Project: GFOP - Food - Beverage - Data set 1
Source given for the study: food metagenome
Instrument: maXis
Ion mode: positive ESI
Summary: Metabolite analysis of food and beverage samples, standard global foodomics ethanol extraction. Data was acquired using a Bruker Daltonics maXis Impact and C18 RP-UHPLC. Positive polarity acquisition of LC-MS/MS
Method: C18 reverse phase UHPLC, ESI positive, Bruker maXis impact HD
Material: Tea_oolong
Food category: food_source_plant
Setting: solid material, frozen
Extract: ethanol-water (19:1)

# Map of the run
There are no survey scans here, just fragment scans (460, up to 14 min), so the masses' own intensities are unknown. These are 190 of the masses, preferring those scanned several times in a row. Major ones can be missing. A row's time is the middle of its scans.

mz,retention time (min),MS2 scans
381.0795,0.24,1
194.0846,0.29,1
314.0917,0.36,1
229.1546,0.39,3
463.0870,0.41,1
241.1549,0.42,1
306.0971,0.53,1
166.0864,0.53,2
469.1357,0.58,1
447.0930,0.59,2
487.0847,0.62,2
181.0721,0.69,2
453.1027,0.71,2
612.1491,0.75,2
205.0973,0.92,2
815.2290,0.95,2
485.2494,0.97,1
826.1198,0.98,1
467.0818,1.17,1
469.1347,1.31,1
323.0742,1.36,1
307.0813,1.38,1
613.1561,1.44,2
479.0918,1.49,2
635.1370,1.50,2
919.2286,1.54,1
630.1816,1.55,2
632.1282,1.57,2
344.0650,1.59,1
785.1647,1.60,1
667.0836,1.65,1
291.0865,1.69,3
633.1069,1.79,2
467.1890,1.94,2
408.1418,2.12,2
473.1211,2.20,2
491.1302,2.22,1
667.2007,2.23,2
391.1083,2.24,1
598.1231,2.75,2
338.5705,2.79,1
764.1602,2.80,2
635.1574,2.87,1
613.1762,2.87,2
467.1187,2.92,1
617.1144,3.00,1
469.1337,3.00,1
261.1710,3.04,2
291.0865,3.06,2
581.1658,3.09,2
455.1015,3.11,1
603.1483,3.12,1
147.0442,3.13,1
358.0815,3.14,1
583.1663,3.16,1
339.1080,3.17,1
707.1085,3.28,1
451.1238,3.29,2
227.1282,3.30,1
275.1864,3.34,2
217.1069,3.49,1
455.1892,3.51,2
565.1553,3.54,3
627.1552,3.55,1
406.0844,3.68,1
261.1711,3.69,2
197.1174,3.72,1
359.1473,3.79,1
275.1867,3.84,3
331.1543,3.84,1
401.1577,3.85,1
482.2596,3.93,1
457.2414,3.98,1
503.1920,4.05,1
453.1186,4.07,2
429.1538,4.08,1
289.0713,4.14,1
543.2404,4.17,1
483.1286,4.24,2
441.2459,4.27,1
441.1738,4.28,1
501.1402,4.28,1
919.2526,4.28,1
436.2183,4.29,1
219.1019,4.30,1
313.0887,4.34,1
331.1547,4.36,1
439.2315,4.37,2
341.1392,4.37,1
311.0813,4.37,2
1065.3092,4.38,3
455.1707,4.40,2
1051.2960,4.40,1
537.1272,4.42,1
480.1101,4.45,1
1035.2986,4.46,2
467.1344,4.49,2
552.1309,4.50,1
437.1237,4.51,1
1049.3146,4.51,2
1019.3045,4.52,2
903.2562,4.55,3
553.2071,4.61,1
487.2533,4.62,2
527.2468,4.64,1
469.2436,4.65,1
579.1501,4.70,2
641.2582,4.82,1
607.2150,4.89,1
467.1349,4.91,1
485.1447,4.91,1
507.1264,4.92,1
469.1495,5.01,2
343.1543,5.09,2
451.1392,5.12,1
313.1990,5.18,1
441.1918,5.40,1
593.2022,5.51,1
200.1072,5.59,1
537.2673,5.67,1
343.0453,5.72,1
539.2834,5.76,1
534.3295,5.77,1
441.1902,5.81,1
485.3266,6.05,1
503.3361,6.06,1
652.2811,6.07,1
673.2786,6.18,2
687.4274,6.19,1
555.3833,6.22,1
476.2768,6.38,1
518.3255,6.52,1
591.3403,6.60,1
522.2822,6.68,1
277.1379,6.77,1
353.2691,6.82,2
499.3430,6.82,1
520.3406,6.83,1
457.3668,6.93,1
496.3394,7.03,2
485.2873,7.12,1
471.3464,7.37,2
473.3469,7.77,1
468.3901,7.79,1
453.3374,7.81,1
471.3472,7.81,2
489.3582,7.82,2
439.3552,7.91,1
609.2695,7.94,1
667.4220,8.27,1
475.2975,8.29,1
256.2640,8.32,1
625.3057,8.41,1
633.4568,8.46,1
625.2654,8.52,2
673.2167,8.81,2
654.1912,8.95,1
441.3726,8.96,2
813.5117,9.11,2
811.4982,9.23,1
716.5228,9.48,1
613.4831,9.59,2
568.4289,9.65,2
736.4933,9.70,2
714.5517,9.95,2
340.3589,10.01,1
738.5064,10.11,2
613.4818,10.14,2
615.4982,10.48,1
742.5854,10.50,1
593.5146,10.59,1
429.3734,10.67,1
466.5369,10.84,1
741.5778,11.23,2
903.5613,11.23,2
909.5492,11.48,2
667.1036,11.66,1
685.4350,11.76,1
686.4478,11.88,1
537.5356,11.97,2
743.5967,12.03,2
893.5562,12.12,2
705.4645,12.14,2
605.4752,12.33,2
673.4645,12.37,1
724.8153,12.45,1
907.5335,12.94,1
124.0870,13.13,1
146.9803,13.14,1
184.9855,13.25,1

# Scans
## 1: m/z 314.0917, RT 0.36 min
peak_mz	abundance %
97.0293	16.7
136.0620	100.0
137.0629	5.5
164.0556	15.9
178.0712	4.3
C11H15N5O4S, seen as [M+H]+. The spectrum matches 5'-Deoxy-5'-(methylsulfinyl)adenosine, CS(=O)CC1OC(n2cnc3c(N)ncnc32)C(O)C1O (MSI level 2). Belongs to Nucleosides, nucleotides, and analogues / 5'-deoxyribonucleosides.
Peak assignments: m/z 97.0293 C5H5O2+; m/z 136.0620 C5H6N5+ protonated adenine

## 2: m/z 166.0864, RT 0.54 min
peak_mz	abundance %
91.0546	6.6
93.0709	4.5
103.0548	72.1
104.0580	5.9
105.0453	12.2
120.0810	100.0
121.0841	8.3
[M+H]+ of Phenylalanine (C9H11NO2); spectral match. NC(Cc1ccccc1)C(=O)O. Class: Organic acids and derivatives / Carboxylic acids and derivatives.
Peak assignments: m/z 91.0546 C7H7+ benzyl/tropylium; m/z 93.0709 C7H9+ (*Cc1ccccc1); m/z 103.0548 C8H7+; m/z 120.0810 C8H10N+ phenylalanine immonium

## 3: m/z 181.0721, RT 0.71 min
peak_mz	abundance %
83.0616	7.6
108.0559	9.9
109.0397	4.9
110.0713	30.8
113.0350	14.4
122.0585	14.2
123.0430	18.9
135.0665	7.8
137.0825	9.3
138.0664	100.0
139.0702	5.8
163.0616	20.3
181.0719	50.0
Theobromine, C7H8N4O2, [M+H]+, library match (level 2). SMILES Cn1cnc2c1c(=O)[nH]c(=O)n2C. Compound class: Imidazopyrimidines.
Peak assignments: m/z 108.0559 C5H6N3+; m/z 109.0397 C5H5N2O+; m/z 110.0713 C5H8N3+; m/z 113.0350 C4H5N2O2+; m/z 122.0585 C5H6N4+•; m/z 123.0430 C5H5N3O+•; m/z 135.0665 C6H7N4+; m/z 137.0825 C6H9N4+; m/z 138.0664 C6H8N3O+; m/z 163.0616 C7H7N4O+; m/z 181.0719 precursor

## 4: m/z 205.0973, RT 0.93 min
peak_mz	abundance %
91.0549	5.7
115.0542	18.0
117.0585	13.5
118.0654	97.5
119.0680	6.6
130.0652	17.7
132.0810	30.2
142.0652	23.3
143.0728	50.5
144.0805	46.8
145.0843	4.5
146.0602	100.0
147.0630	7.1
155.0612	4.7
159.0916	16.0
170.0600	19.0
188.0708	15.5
[M+H]+ of Tryptophan (C11H12N2O2); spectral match. NC(Cc1c[nH]c2ccccc12)C(=O)O. Compound class: Organoheterocyclic compounds > Indoles and derivatives.
Peak assignments: m/z 91.0549 C7H7+; m/z 115.0542 C9H7+; m/z 118.0654 C8H8N+ (*c1c[nH]c2ccccc12); m/z 130.0652 C9H8N+ indolylmethyl (quinolinium); m/z 132.0810 C9H10N+ (*Cc1c[nH]c2ccccc12); m/z 142.0652 C10H8N+; m/z 143.0728 C10H9N+•; m/z 144.0805 C10H10N+; m/z 146.0602 C9H8NO+; m/z 159.0916 C10H11N2+ tryptophan immonium; m/z 170.0600 C11H8NO+; m/z 188.0708 C11H10NO2+

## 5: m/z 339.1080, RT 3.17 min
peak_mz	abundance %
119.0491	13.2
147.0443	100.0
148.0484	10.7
[M+H]+ of C16H18O8; a weak lead is 4-P-Coumaroylquinic acid, O=C(C=Cc1ccc(O)cc1)OC1C(O)CC(O)(C(=O)O)CC1O or something close to it. Confidence 0.58.
Peak assignments: m/z 119.0491 C8H7O+; m/z 147.0443 C9H7O2+

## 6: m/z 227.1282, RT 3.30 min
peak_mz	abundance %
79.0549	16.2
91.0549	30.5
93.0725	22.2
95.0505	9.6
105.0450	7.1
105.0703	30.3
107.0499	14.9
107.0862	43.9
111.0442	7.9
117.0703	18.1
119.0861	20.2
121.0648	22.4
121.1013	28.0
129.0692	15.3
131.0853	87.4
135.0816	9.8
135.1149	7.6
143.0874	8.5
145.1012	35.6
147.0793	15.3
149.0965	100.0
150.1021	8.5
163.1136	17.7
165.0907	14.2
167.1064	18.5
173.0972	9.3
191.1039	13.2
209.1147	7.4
[M+H]+ of 12-hydroxyjasmonic acid (C12H18O4); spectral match. O=C(O)CC1CCC(=O)C1CC=CCCO. Class: Lipids and lipid-like molecules > Fatty Acyls.
Peak assignments: m/z 79.0549 C6H7+; m/z 91.0549 C7H7+; m/z 105.0703 C8H9+; m/z 107.0499 C7H7O+; m/z 107.0862 C8H11+; m/z 111.0442 C6H7O2+; m/z 117.0703 C9H9+; m/z 119.0861 C9H11+; m/z 121.0648 C8H9O+; m/z 121.1013 C9H13+; m/z 129.0692 C10H9+; m/z 131.0853 C10H11+; m/z 145.1012 C11H13+; m/z 149.0965 C10H13O+; m/z 165.0907 C10H13O2+; m/z 167.1064 C10H15O2+ (*C1CCC(=O)C1CC=CCCO); m/z 173.0972 C12H13O+

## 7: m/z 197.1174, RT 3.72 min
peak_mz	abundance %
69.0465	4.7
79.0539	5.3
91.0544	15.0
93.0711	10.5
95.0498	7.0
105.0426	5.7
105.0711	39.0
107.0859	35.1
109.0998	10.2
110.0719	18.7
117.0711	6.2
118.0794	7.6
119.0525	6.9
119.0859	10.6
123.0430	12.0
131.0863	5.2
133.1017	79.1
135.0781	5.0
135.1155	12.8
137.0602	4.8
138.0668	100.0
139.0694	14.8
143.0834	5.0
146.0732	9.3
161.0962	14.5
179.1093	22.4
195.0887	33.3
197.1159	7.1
[M+H]+ of C11H16O3; best candidate, uncertain: Loliolide, CC1(C)CC(O)CC2(C)OC(=O)C=C12. Confidence 0.64.
Peak assignments: m/z 79.0539 C6H7+; m/z 91.0544 C7H7+; m/z 95.0498 C6H7O+; m/z 107.0859 C8H11+; m/z 119.0859 C9H11+; m/z 131.0863 C10H11+; m/z 133.1017 C10H13+; m/z 137.0602 C8H9O2+; m/z 138.0668 C8H10O2+•; m/z 161.0962 C11H13O+; m/z 197.1159 precursor
Ranked candidates for C11H16O3 [M+H]+: Loliolide, CC1(C)CC(O)CC2(C)OC(=O)C=C12 0.64; CC1(C)CC2=CC(=O)OC2C(C)(O)C1 0.06; none of these 0.30

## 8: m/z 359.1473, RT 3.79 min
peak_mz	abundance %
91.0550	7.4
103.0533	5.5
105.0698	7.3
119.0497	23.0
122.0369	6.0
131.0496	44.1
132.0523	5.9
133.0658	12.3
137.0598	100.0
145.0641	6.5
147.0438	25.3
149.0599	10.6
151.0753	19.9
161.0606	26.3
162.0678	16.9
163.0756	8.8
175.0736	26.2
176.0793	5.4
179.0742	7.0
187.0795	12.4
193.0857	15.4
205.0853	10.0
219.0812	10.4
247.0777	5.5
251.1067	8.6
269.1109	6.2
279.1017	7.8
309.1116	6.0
[M+H-H2O]+ of C20H24O7; best candidate, uncertain: COc1cc(C(O)C(CO)Oc2ccc(C=CCO)cc2OC)ccc1O. Confidence 0.57.
Peak assignments: m/z 91.0550 C7H7+; m/z 105.0698 C8H9+; m/z 119.0497 C8H7O+; m/z 131.0496 C9H7O+; m/z 133.0658 C9H9O+; m/z 137.0598 C8H9O2+; m/z 145.0641 C10H9O+; m/z 147.0438 C9H7O2+; m/z 149.0599 C9H9O2+; m/z 151.0753 C9H11O2+; m/z 161.0606 C10H9O2+; m/z 162.0678 C10H10O2+•; m/z 163.0756 C10H11O2+; m/z 193.0857 C11H13O3+; m/z 205.0853 C12H13O3+; m/z 251.1067 C17H15O2+; m/z 279.1017 C18H15O3+; m/z 309.1116 C19H17O4+
Ranked candidates for C20H24O7 [M+H-H2O]+: COc1cc(C(O)C(CO)Oc2ccc(C=CCO)cc2OC)ccc1O 0.57; none of these 0.43

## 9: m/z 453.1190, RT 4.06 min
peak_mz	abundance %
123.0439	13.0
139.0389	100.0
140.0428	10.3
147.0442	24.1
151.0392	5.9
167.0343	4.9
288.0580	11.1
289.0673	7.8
[M+H]+ of C24H20O9; a weak lead is Epigallocatechin 3-O-p-coumarate, O=C(C=Cc1ccc(O)cc1)OC1Cc2c(O)cc(O)cc2OC1c1cc(O)c(O)c(O)c1 or something close to it. Confidence 0.52. Likely class: Flavonoids.
Peak assignments: m/z 123.0439 C7H7O2+; m/z 139.0389 C7H7O3+; m/z 147.0442 C9H7O2+; m/z 151.0392 C8H7O3+; m/z 167.0343 C8H7O4+
Ranked candidates for C24H20O9 [M+H]+: Epigallocatechin 3-O-p-coumarate, O=C(C=Cc1ccc(O)cc1)OC1Cc2c(O)cc(O)cc2OC1c1cc(O)c(O)c(O)c1 0.38; none of these 0.62

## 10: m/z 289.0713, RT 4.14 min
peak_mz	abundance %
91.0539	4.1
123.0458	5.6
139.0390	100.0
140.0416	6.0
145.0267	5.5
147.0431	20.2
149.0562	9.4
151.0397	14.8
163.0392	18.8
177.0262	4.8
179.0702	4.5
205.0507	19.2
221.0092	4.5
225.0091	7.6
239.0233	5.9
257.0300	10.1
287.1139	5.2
Likely Eriodictyol, O=C1CC(c2ccc(O)c(O)c2)Oc2cc(O)cc(O)c21 or a close isomer (C15H12O6, [M+H]+). Confidence 0.81. Likely class: Linear 1,3-diarylpropanoids. This scan alone may not settle the call.
Peak assignments: m/z 91.0539 C7H7+; m/z 139.0390 C7H7O3+; m/z 151.0397 C8H7O3+; m/z 163.0392 C9H7O3+; m/z 205.0507 C11H9O4+
Ranked candidates for C15H12O6 [M+H]+: Eriodictyol, O=C1CC(c2ccc(O)c(O)c2)Oc2cc(O)cc(O)c21 0.42; 2',3,4,4',6'-pentahydroxychalcone, O=C(C=Cc1ccc(O)c(O)c1)c1c(O)cc(O)cc1O 0.20; none of these 0.38

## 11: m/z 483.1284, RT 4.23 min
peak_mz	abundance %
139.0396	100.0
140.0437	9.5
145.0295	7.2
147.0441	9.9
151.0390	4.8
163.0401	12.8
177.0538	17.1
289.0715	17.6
[M+H]+ of C25H22O10; a weak lead is Epigallocatechin-3-O-ferulate, COc1cc(C=CC(=O)OC2Cc3c(O)cc(O)cc3OC2c2cc(O)c(O)c(O)c2)ccc1O or something close to it. Confidence 0.52. Likely class: Flavonoids.
Peak assignments: m/z 139.0396 C7H7O3+; m/z 147.0441 C9H7O2+; m/z 151.0390 C8H7O3+; m/z 177.0538 C10H9O3+; m/z 289.0715 C15H13O6+
Ranked candidates for C25H22O10 [M+H]+: Epigallocatechin-3-O-ferulate, COc1cc(C=CC(=O)OC2Cc3c(O)cc(O)cc3OC2c2cc(O)c(O)c(O)c2)ccc1O 0.36; none of these 0.64

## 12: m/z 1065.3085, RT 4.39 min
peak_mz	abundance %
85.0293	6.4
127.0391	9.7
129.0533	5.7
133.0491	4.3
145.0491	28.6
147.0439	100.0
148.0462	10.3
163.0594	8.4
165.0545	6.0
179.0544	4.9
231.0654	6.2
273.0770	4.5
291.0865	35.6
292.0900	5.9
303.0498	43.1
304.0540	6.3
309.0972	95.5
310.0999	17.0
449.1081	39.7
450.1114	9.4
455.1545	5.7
[M+H]+ of C48H56O27; a weak lead is CC1OC(Oc2cc(O)c3c(=O)c(OC4OC(COC5OC(C)C(OC(=O)C=Cc6ccc(O)cc6)C(OC6OC(CO)C(O)C(O)C6O)C5O)C(O)C(O)C4O)c(-c4ccc(O)c(O)c4)oc3c2)C(O)C(O)C1O or something close to it. Confidence 0.53. Likely class: Flavonoids.
Peak assignments: m/z 85.0293 C4H5O2+; m/z 127.0391 C6H7O3+; m/z 133.0491 C5H9O4+; m/z 145.0491 C6H9O4+; m/z 147.0439 C9H7O2+; m/z 163.0594 C6H11O5+; m/z 165.0545 C9H9O3+; m/z 179.0544 C6H11O6+; m/z 231.0654 C13H11O4+; m/z 273.0770 C15H13O5+; m/z 291.0865 C15H15O6+; m/z 303.0498 C15H11O7+; m/z 309.0972 C15H17O7+; m/z 449.1081 C21H21O11+; m/z 455.1545 C21H27O11+

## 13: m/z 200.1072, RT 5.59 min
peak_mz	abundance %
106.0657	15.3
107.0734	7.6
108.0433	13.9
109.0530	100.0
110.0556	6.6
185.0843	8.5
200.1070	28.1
[M+H]+ of C13H13NO; a weak lead is 3-(4-methylanilino)phenol, Cc1ccc(Nc2cccc(O)c2)cc1 or something close to it. Confidence 0.51. Likely class: Benzene and substituted derivatives.
Peak assignments: m/z 106.0657 C7H8N+; m/z 109.0530 C6H7NO+•; m/z 200.1070 precursor

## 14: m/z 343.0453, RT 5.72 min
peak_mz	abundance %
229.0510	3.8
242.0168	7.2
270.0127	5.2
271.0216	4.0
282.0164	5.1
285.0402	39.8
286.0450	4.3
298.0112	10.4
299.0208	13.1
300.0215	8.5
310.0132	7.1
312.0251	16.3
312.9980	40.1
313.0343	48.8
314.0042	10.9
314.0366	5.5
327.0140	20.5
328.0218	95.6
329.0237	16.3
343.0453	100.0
[M+H]+ of C17H10O8; best candidate, uncertain: COc1cc2c(=O)oc3c4c(cc5c(=O)oc(c1OC)c2c35)OCO4. Confidence 0.51.
Peak assignments: m/z 285.0402 C15H9O6+; m/z 313.0343 C16H9O7+; m/z 343.0453 precursor
Ranked candidates for C17H10O8 [M+H]+: COc1cc2c(=O)oc3c4c(cc5c(=O)oc(c1OC)c2c35)OCO4 0.51; none of these 0.49

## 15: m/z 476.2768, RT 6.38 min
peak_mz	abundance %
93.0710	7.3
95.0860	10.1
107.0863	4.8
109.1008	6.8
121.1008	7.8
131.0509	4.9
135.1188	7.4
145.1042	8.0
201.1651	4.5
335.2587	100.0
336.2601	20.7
LPE 18:3, C23H42NO7P, [M+H]+; lysophosphatidylethanolamine by its class-specific fragments.
Peak assignments: m/z 95.0860 C7H11+; m/z 107.0863 C8H11+; m/z 109.1008 C8H13+; m/z 121.1008 C9H13+; m/z 335.2587 C21H35O3+

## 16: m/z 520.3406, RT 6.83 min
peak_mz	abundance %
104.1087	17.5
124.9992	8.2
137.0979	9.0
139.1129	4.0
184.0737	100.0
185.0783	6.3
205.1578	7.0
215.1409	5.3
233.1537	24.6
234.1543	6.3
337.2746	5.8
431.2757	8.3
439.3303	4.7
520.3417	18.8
Probably LPC 18:2, C26H50NO7P, as [M+H]+. Confidence 0.73.
Peak assignments: m/z 124.9992 C2H6O4P+; m/z 184.0737 C5H15NO4P+; m/z 233.1537 C15H21O2+; m/z 337.2746 C21H37O3+

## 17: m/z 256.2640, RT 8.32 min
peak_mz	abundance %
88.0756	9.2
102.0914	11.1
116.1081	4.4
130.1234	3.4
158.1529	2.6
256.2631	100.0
[M+H]+ of C16H33NO; a weak lead is Palmitamide, CCCCCCCCCCCCCCCC(N)=O or something close to it. Confidence 0.67. Likely class: Fatty Acyls.
Peak assignments: m/z 88.0756 C4H10NO+; m/z 102.0914 C5H12NO+; m/z 130.1234 C7H16NO+; m/z 256.2631 precursor
Ranked candidates for C16H33NO [M+H]+: Palmitamide, CCCCCCCCCCCCCCCC(N)=O 0.49; N-methylpentadecanamide, CCCCCCCCCCCCCCC(=O)NC 0.05; none of these 0.46

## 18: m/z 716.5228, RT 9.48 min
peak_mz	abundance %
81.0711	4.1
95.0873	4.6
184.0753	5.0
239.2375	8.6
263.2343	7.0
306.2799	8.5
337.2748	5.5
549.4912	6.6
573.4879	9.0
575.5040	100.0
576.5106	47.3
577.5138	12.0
Lipid: PE 34:2 (C39H74NO8P, [M+H]+).
Peak assignments: m/z 239.2375 C16H31O+; m/z 306.2799 C20H36NO+; m/z 337.2748 C21H37O3+; m/z 573.4879 C37H65O4+; m/z 575.5040 C37H67O4+; m/z 576.5106 C33H71NO4P+

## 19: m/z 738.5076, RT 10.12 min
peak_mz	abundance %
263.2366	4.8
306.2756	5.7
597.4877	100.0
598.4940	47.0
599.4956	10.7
PE 36:5, C41H72NO8P, [M+H]+; phosphatidylethanolamine by its class-specific fragments.
Peak assignments: m/z 263.2366 C18H31O+; m/z 597.4877 C39H65O4+

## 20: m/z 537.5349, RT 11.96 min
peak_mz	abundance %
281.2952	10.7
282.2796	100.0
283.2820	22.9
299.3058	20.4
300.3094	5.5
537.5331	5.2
[M+H]+ of C34H68N2O2; a weak lead is N-[2-(hexadecanoylamino)ethyl]hexadecanamide, CCCCCCCCCCCCCCCC(=O)NCCNC(=O)CCCCCCCCCCCCCCC or something close to it. Confidence 0.68. Likely class: Fatty Acyls.
Peak assignments: m/z 281.2952 C18H37N2+; m/z 282.2796 C18H36NO+; m/z 299.3058 C18H39N2O+; m/z 537.5331 precursor

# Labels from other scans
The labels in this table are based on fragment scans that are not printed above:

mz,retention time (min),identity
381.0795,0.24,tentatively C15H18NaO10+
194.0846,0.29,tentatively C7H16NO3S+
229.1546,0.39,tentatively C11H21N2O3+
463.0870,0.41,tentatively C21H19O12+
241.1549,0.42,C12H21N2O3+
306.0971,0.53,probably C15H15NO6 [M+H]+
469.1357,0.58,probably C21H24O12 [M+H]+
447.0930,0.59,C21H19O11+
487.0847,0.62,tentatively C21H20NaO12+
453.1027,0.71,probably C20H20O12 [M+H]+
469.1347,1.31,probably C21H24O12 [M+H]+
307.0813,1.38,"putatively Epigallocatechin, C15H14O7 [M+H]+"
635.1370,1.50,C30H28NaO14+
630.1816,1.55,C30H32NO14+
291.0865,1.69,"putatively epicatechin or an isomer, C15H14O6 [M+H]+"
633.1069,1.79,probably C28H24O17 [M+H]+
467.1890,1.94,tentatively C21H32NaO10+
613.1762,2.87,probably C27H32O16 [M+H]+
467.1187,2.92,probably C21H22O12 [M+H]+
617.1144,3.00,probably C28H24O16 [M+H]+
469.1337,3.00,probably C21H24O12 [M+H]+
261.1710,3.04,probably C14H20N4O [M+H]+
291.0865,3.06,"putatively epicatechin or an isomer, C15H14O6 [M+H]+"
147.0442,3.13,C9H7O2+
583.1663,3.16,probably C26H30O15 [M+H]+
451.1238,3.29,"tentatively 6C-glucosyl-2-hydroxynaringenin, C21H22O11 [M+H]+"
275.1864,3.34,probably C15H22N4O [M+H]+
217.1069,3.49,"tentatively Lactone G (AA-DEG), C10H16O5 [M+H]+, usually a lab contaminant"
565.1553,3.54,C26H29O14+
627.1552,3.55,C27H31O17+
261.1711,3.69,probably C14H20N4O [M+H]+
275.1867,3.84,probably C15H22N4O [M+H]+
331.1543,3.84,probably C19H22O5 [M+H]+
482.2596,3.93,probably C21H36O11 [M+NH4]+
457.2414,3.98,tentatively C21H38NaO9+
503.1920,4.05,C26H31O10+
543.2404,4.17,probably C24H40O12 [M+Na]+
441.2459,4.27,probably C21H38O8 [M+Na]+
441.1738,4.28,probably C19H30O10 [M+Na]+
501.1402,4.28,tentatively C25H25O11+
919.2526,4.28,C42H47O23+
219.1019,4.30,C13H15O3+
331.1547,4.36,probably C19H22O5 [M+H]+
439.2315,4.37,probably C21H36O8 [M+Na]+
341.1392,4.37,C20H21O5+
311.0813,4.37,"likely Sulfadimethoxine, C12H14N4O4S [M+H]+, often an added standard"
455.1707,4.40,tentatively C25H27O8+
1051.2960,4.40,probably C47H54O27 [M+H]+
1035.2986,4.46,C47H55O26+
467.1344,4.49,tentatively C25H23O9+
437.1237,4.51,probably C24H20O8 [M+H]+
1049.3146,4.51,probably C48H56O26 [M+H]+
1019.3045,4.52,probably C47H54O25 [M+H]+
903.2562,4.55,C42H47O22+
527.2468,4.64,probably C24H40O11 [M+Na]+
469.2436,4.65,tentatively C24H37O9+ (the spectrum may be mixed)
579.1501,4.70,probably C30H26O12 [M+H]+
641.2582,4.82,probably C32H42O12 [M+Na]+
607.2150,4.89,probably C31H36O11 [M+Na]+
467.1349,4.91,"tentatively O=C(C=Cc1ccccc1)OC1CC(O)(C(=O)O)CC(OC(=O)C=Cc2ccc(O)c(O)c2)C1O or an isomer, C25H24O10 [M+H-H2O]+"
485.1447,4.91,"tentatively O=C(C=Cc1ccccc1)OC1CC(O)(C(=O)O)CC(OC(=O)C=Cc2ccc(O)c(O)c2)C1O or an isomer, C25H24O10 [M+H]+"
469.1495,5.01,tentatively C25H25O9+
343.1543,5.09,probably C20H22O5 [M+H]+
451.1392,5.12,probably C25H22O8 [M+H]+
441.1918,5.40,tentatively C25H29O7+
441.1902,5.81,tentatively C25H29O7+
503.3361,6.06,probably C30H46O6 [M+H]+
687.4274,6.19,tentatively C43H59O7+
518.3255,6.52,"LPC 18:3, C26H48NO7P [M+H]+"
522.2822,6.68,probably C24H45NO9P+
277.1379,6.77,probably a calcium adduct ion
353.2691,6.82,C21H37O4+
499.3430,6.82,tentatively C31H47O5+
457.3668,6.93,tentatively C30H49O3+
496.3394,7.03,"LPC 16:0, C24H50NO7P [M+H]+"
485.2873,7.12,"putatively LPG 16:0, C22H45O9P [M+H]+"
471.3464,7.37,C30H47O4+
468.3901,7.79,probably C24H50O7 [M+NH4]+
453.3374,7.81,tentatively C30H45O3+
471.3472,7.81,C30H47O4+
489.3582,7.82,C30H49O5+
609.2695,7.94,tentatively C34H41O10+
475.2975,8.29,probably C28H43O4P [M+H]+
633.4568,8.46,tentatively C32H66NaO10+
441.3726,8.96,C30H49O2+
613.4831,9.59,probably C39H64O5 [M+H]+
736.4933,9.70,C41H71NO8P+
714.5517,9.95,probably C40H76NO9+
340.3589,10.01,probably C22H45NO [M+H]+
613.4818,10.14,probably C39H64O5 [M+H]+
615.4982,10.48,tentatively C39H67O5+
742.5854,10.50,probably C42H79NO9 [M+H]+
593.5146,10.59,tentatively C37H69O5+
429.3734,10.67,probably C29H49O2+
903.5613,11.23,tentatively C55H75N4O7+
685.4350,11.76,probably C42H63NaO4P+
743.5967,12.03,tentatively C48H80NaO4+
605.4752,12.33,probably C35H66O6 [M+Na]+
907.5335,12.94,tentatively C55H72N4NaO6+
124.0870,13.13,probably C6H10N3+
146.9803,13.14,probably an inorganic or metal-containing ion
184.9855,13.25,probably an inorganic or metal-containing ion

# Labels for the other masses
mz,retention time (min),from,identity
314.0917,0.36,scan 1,"putatively 5'-Deoxy-5'-(methylsulfinyl)adenosine, C11H15N5O4S [M+H]+"
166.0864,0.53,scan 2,"putatively Phenylalanine, C9H11NO2 [M+H]+"
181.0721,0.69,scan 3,"putatively Theobromine, C7H8N4O2 [M+H]+"
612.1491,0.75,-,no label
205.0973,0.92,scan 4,"putatively Tryptophan, C11H12N2O2 [M+H]+"
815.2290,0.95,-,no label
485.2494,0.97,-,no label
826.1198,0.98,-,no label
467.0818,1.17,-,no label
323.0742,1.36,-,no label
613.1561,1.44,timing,probably [2M+H]+ of the molecule that gives 307.0813 (putatively Epigallocatechin)
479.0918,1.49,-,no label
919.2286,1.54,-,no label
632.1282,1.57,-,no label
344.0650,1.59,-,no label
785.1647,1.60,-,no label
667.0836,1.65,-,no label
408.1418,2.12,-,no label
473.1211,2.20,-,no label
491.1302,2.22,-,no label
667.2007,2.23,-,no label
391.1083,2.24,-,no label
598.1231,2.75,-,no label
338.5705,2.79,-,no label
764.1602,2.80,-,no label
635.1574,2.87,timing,probably [M+Na]+ of the molecule that gives 613.1762 (C27H32O16)
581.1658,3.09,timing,probably [2M+H]+ of the molecule that gives 291.0865 (putatively epicatechin or an isomer)
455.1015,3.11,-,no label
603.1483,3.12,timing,probably [2M+Na]+ of the molecule that gives 291.0865 (putatively epicatechin or an isomer)
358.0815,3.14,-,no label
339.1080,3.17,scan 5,"tentatively 4-P-Coumaroylquinic acid or an isomer, C16H18O8 [M+H]+"
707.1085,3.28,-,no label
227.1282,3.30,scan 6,"putatively 12-hydroxyjasmonic acid, C12H18O4 [M+H]+"
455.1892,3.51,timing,"probably [2M+Na]+ of the molecule that gives 217.1069 (tentatively Lactone G (AA-DEG)), usually a lab contaminant"
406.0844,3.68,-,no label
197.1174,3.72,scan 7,"tentatively Loliolide, C11H16O3 [M+H]+"
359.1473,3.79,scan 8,"tentatively COc1cc(C(O)C(CO)Oc2ccc(C=CCO)cc2OC)ccc1O, C20H24O7 [M+H-H2O]+"
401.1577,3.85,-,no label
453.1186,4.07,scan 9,"tentatively Epigallocatechin 3-O-p-coumarate or an isomer, C24H20O9 [M+H]+"
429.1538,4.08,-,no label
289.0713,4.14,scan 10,"likely Eriodictyol or an isomer, C15H12O6 [M+H]+"
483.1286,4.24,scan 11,"tentatively Epigallocatechin-3-O-ferulate or an isomer, C25H22O10 [M+H]+"
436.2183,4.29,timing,probably [M+NH4]+ of the molecule that gives 441.1738 (C19H30O10)
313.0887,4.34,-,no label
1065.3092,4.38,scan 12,"tentatively CC1OC(Oc2cc(O)c3c(=O)c(OC4OC(COC5OC(C)C(OC(=O)C=Cc6ccc(O)cc6)C(OC6OC(CO)C(O)C(O)C6O)C5O)C(O)C(O)C4O)c(-c4ccc(O)c(O)c4)oc3c2)C(O)C(O)C1O or an isomer, C48H56O27 [M+H]+"
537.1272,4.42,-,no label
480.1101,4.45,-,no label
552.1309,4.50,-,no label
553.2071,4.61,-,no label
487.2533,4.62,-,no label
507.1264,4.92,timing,probably [M+Na]+ of the molecule that gives 485.1447 (C25H24O10)
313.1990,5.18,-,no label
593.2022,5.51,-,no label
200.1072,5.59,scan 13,"tentatively 3-(4-methylanilino)phenol or an isomer, C13H13NO [M+H]+"
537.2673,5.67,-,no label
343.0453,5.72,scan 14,"tentatively COc1cc2c(=O)oc3c4c(cc5c(=O)oc(c1OC)c2c35)OCO4, C17H10O8 [M+H]+"
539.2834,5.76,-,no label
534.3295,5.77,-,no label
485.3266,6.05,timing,probably [M+H-H2O]+ of the molecule that gives 503.3361 (C30H46O6)
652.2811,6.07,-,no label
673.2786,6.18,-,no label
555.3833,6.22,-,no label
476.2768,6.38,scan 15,"LPE 18:3, C23H42NO7P [M+H]+"
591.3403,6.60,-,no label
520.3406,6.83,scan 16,"likely LPC 18:2, C26H50NO7P [M+H]+"
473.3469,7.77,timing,probably [M+Na]+ of the molecule that gives 468.3901 (C24H50O7)
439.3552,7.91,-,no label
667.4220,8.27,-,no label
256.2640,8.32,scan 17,"tentatively Palmitamide or an isomer, C16H33NO [M+H]+, usually a lab contaminant"
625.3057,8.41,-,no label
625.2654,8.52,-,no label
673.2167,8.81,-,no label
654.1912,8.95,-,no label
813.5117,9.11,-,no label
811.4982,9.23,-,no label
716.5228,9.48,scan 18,"PE 34:2, C39H74NO8P [M+H]+"
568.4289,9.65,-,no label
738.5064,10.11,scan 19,"PE 36:5, C41H72NO8P [M+H]+"
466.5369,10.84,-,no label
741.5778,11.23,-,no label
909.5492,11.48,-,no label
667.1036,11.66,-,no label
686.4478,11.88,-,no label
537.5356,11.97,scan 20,"tentatively N-[2-(hexadecanoylamino)ethyl]hexadecanamide or an isomer, C34H68N2O2 [M+H]+, usually a lab contaminant"
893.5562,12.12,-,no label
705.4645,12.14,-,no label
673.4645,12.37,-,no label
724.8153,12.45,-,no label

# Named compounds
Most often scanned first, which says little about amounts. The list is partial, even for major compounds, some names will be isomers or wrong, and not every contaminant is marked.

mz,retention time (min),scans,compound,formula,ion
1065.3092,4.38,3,tentatively CC1OC(Oc2cc(O)c3c(=O)c(OC4OC(COC5OC(C)C(OC(=O)C=Cc6ccc(O)cc6)C(OC6OC(CO)C(O)C(O)C6O)C5O)C(O)C(O)C4O)c(-c4ccc(O)c(O)c4)oc3c2)C(O)C(O)C1O or an isomer,C48H56O27,[M+H]+
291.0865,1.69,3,putatively epicatechin or an isomer,C15H14O6,[M+H]+
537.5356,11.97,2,"tentatively N-[2-(hexadecanoylamino)ethyl]hexadecanamide or an isomer, usually a lab contaminant",C34H68N2O2,[M+H]+
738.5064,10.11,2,PE 36:5,C41H72NO8P,[M+H]+
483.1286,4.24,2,tentatively Epigallocatechin-3-O-ferulate or an isomer,C25H22O10,[M+H]+
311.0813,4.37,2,"likely Sulfadimethoxine, often an added standard",C12H14N4O4S,[M+H]+
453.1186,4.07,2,tentatively Epigallocatechin 3-O-p-coumarate or an isomer,C24H20O9,[M+H]+
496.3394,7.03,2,LPC 16:0,C24H50NO7P,[M+H]+
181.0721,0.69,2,putatively Theobromine,C7H8N4O2,[M+H]+
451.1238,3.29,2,tentatively 6C-glucosyl-2-hydroxynaringenin,C21H22O11,[M+H]+
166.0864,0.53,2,putatively Phenylalanine,C9H11NO2,[M+H]+
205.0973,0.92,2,putatively Tryptophan,C11H12N2O2,[M+H]+
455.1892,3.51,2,"tentatively Lactone G (AA-DEG), usually a lab contaminant",C10H16O5,probably [2M+Na]+
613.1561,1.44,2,putatively Epigallocatechin,C15H14O7,probably [2M+H]+
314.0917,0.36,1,putatively 5'-Deoxy-5'-(methylsulfinyl)adenosine,C11H15N5O4S,[M+H]+
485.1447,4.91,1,tentatively O=C(C=Cc1ccccc1)OC1CC(O)(C(=O)O)CC(OC(=O)C=Cc2ccc(O)c(O)c2)C1O or an isomer,C25H24O10,[M+H]+
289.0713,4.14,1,likely Eriodictyol or an isomer,C15H12O6,[M+H]+
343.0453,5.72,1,tentatively COc1cc2c(=O)oc3c4c(cc5c(=O)oc(c1OC)c2c35)OCO4,C17H10O8,[M+H]+
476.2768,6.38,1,LPE 18:3,C23H42NO7P,[M+H]+
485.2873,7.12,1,putatively LPG 16:0,C22H45O9P,[M+H]+
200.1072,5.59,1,tentatively 3-(4-methylanilino)phenol or an isomer,C13H13NO,[M+H]+
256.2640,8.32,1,"tentatively Palmitamide or an isomer, usually a lab contaminant",C16H33NO,[M+H]+
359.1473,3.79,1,tentatively COc1cc(C(O)C(CO)Oc2ccc(C=CCO)cc2OC)ccc1O,C20H24O7,[M+H-H2O]+
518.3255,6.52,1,LPC 18:3,C26H48NO7P,[M+H]+
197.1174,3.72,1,tentatively Loliolide,C11H16O3,[M+H]+
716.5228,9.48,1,PE 34:2,C39H74NO8P,[M+H]+
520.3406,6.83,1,likely LPC 18:2,C26H50NO7P,[M+H]+
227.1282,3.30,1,putatively 12-hydroxyjasmonic acid,C12H18O4,[M+H]+
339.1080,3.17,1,tentatively 4-P-Coumaroylquinic acid or an isomer,C16H18O8,[M+H]+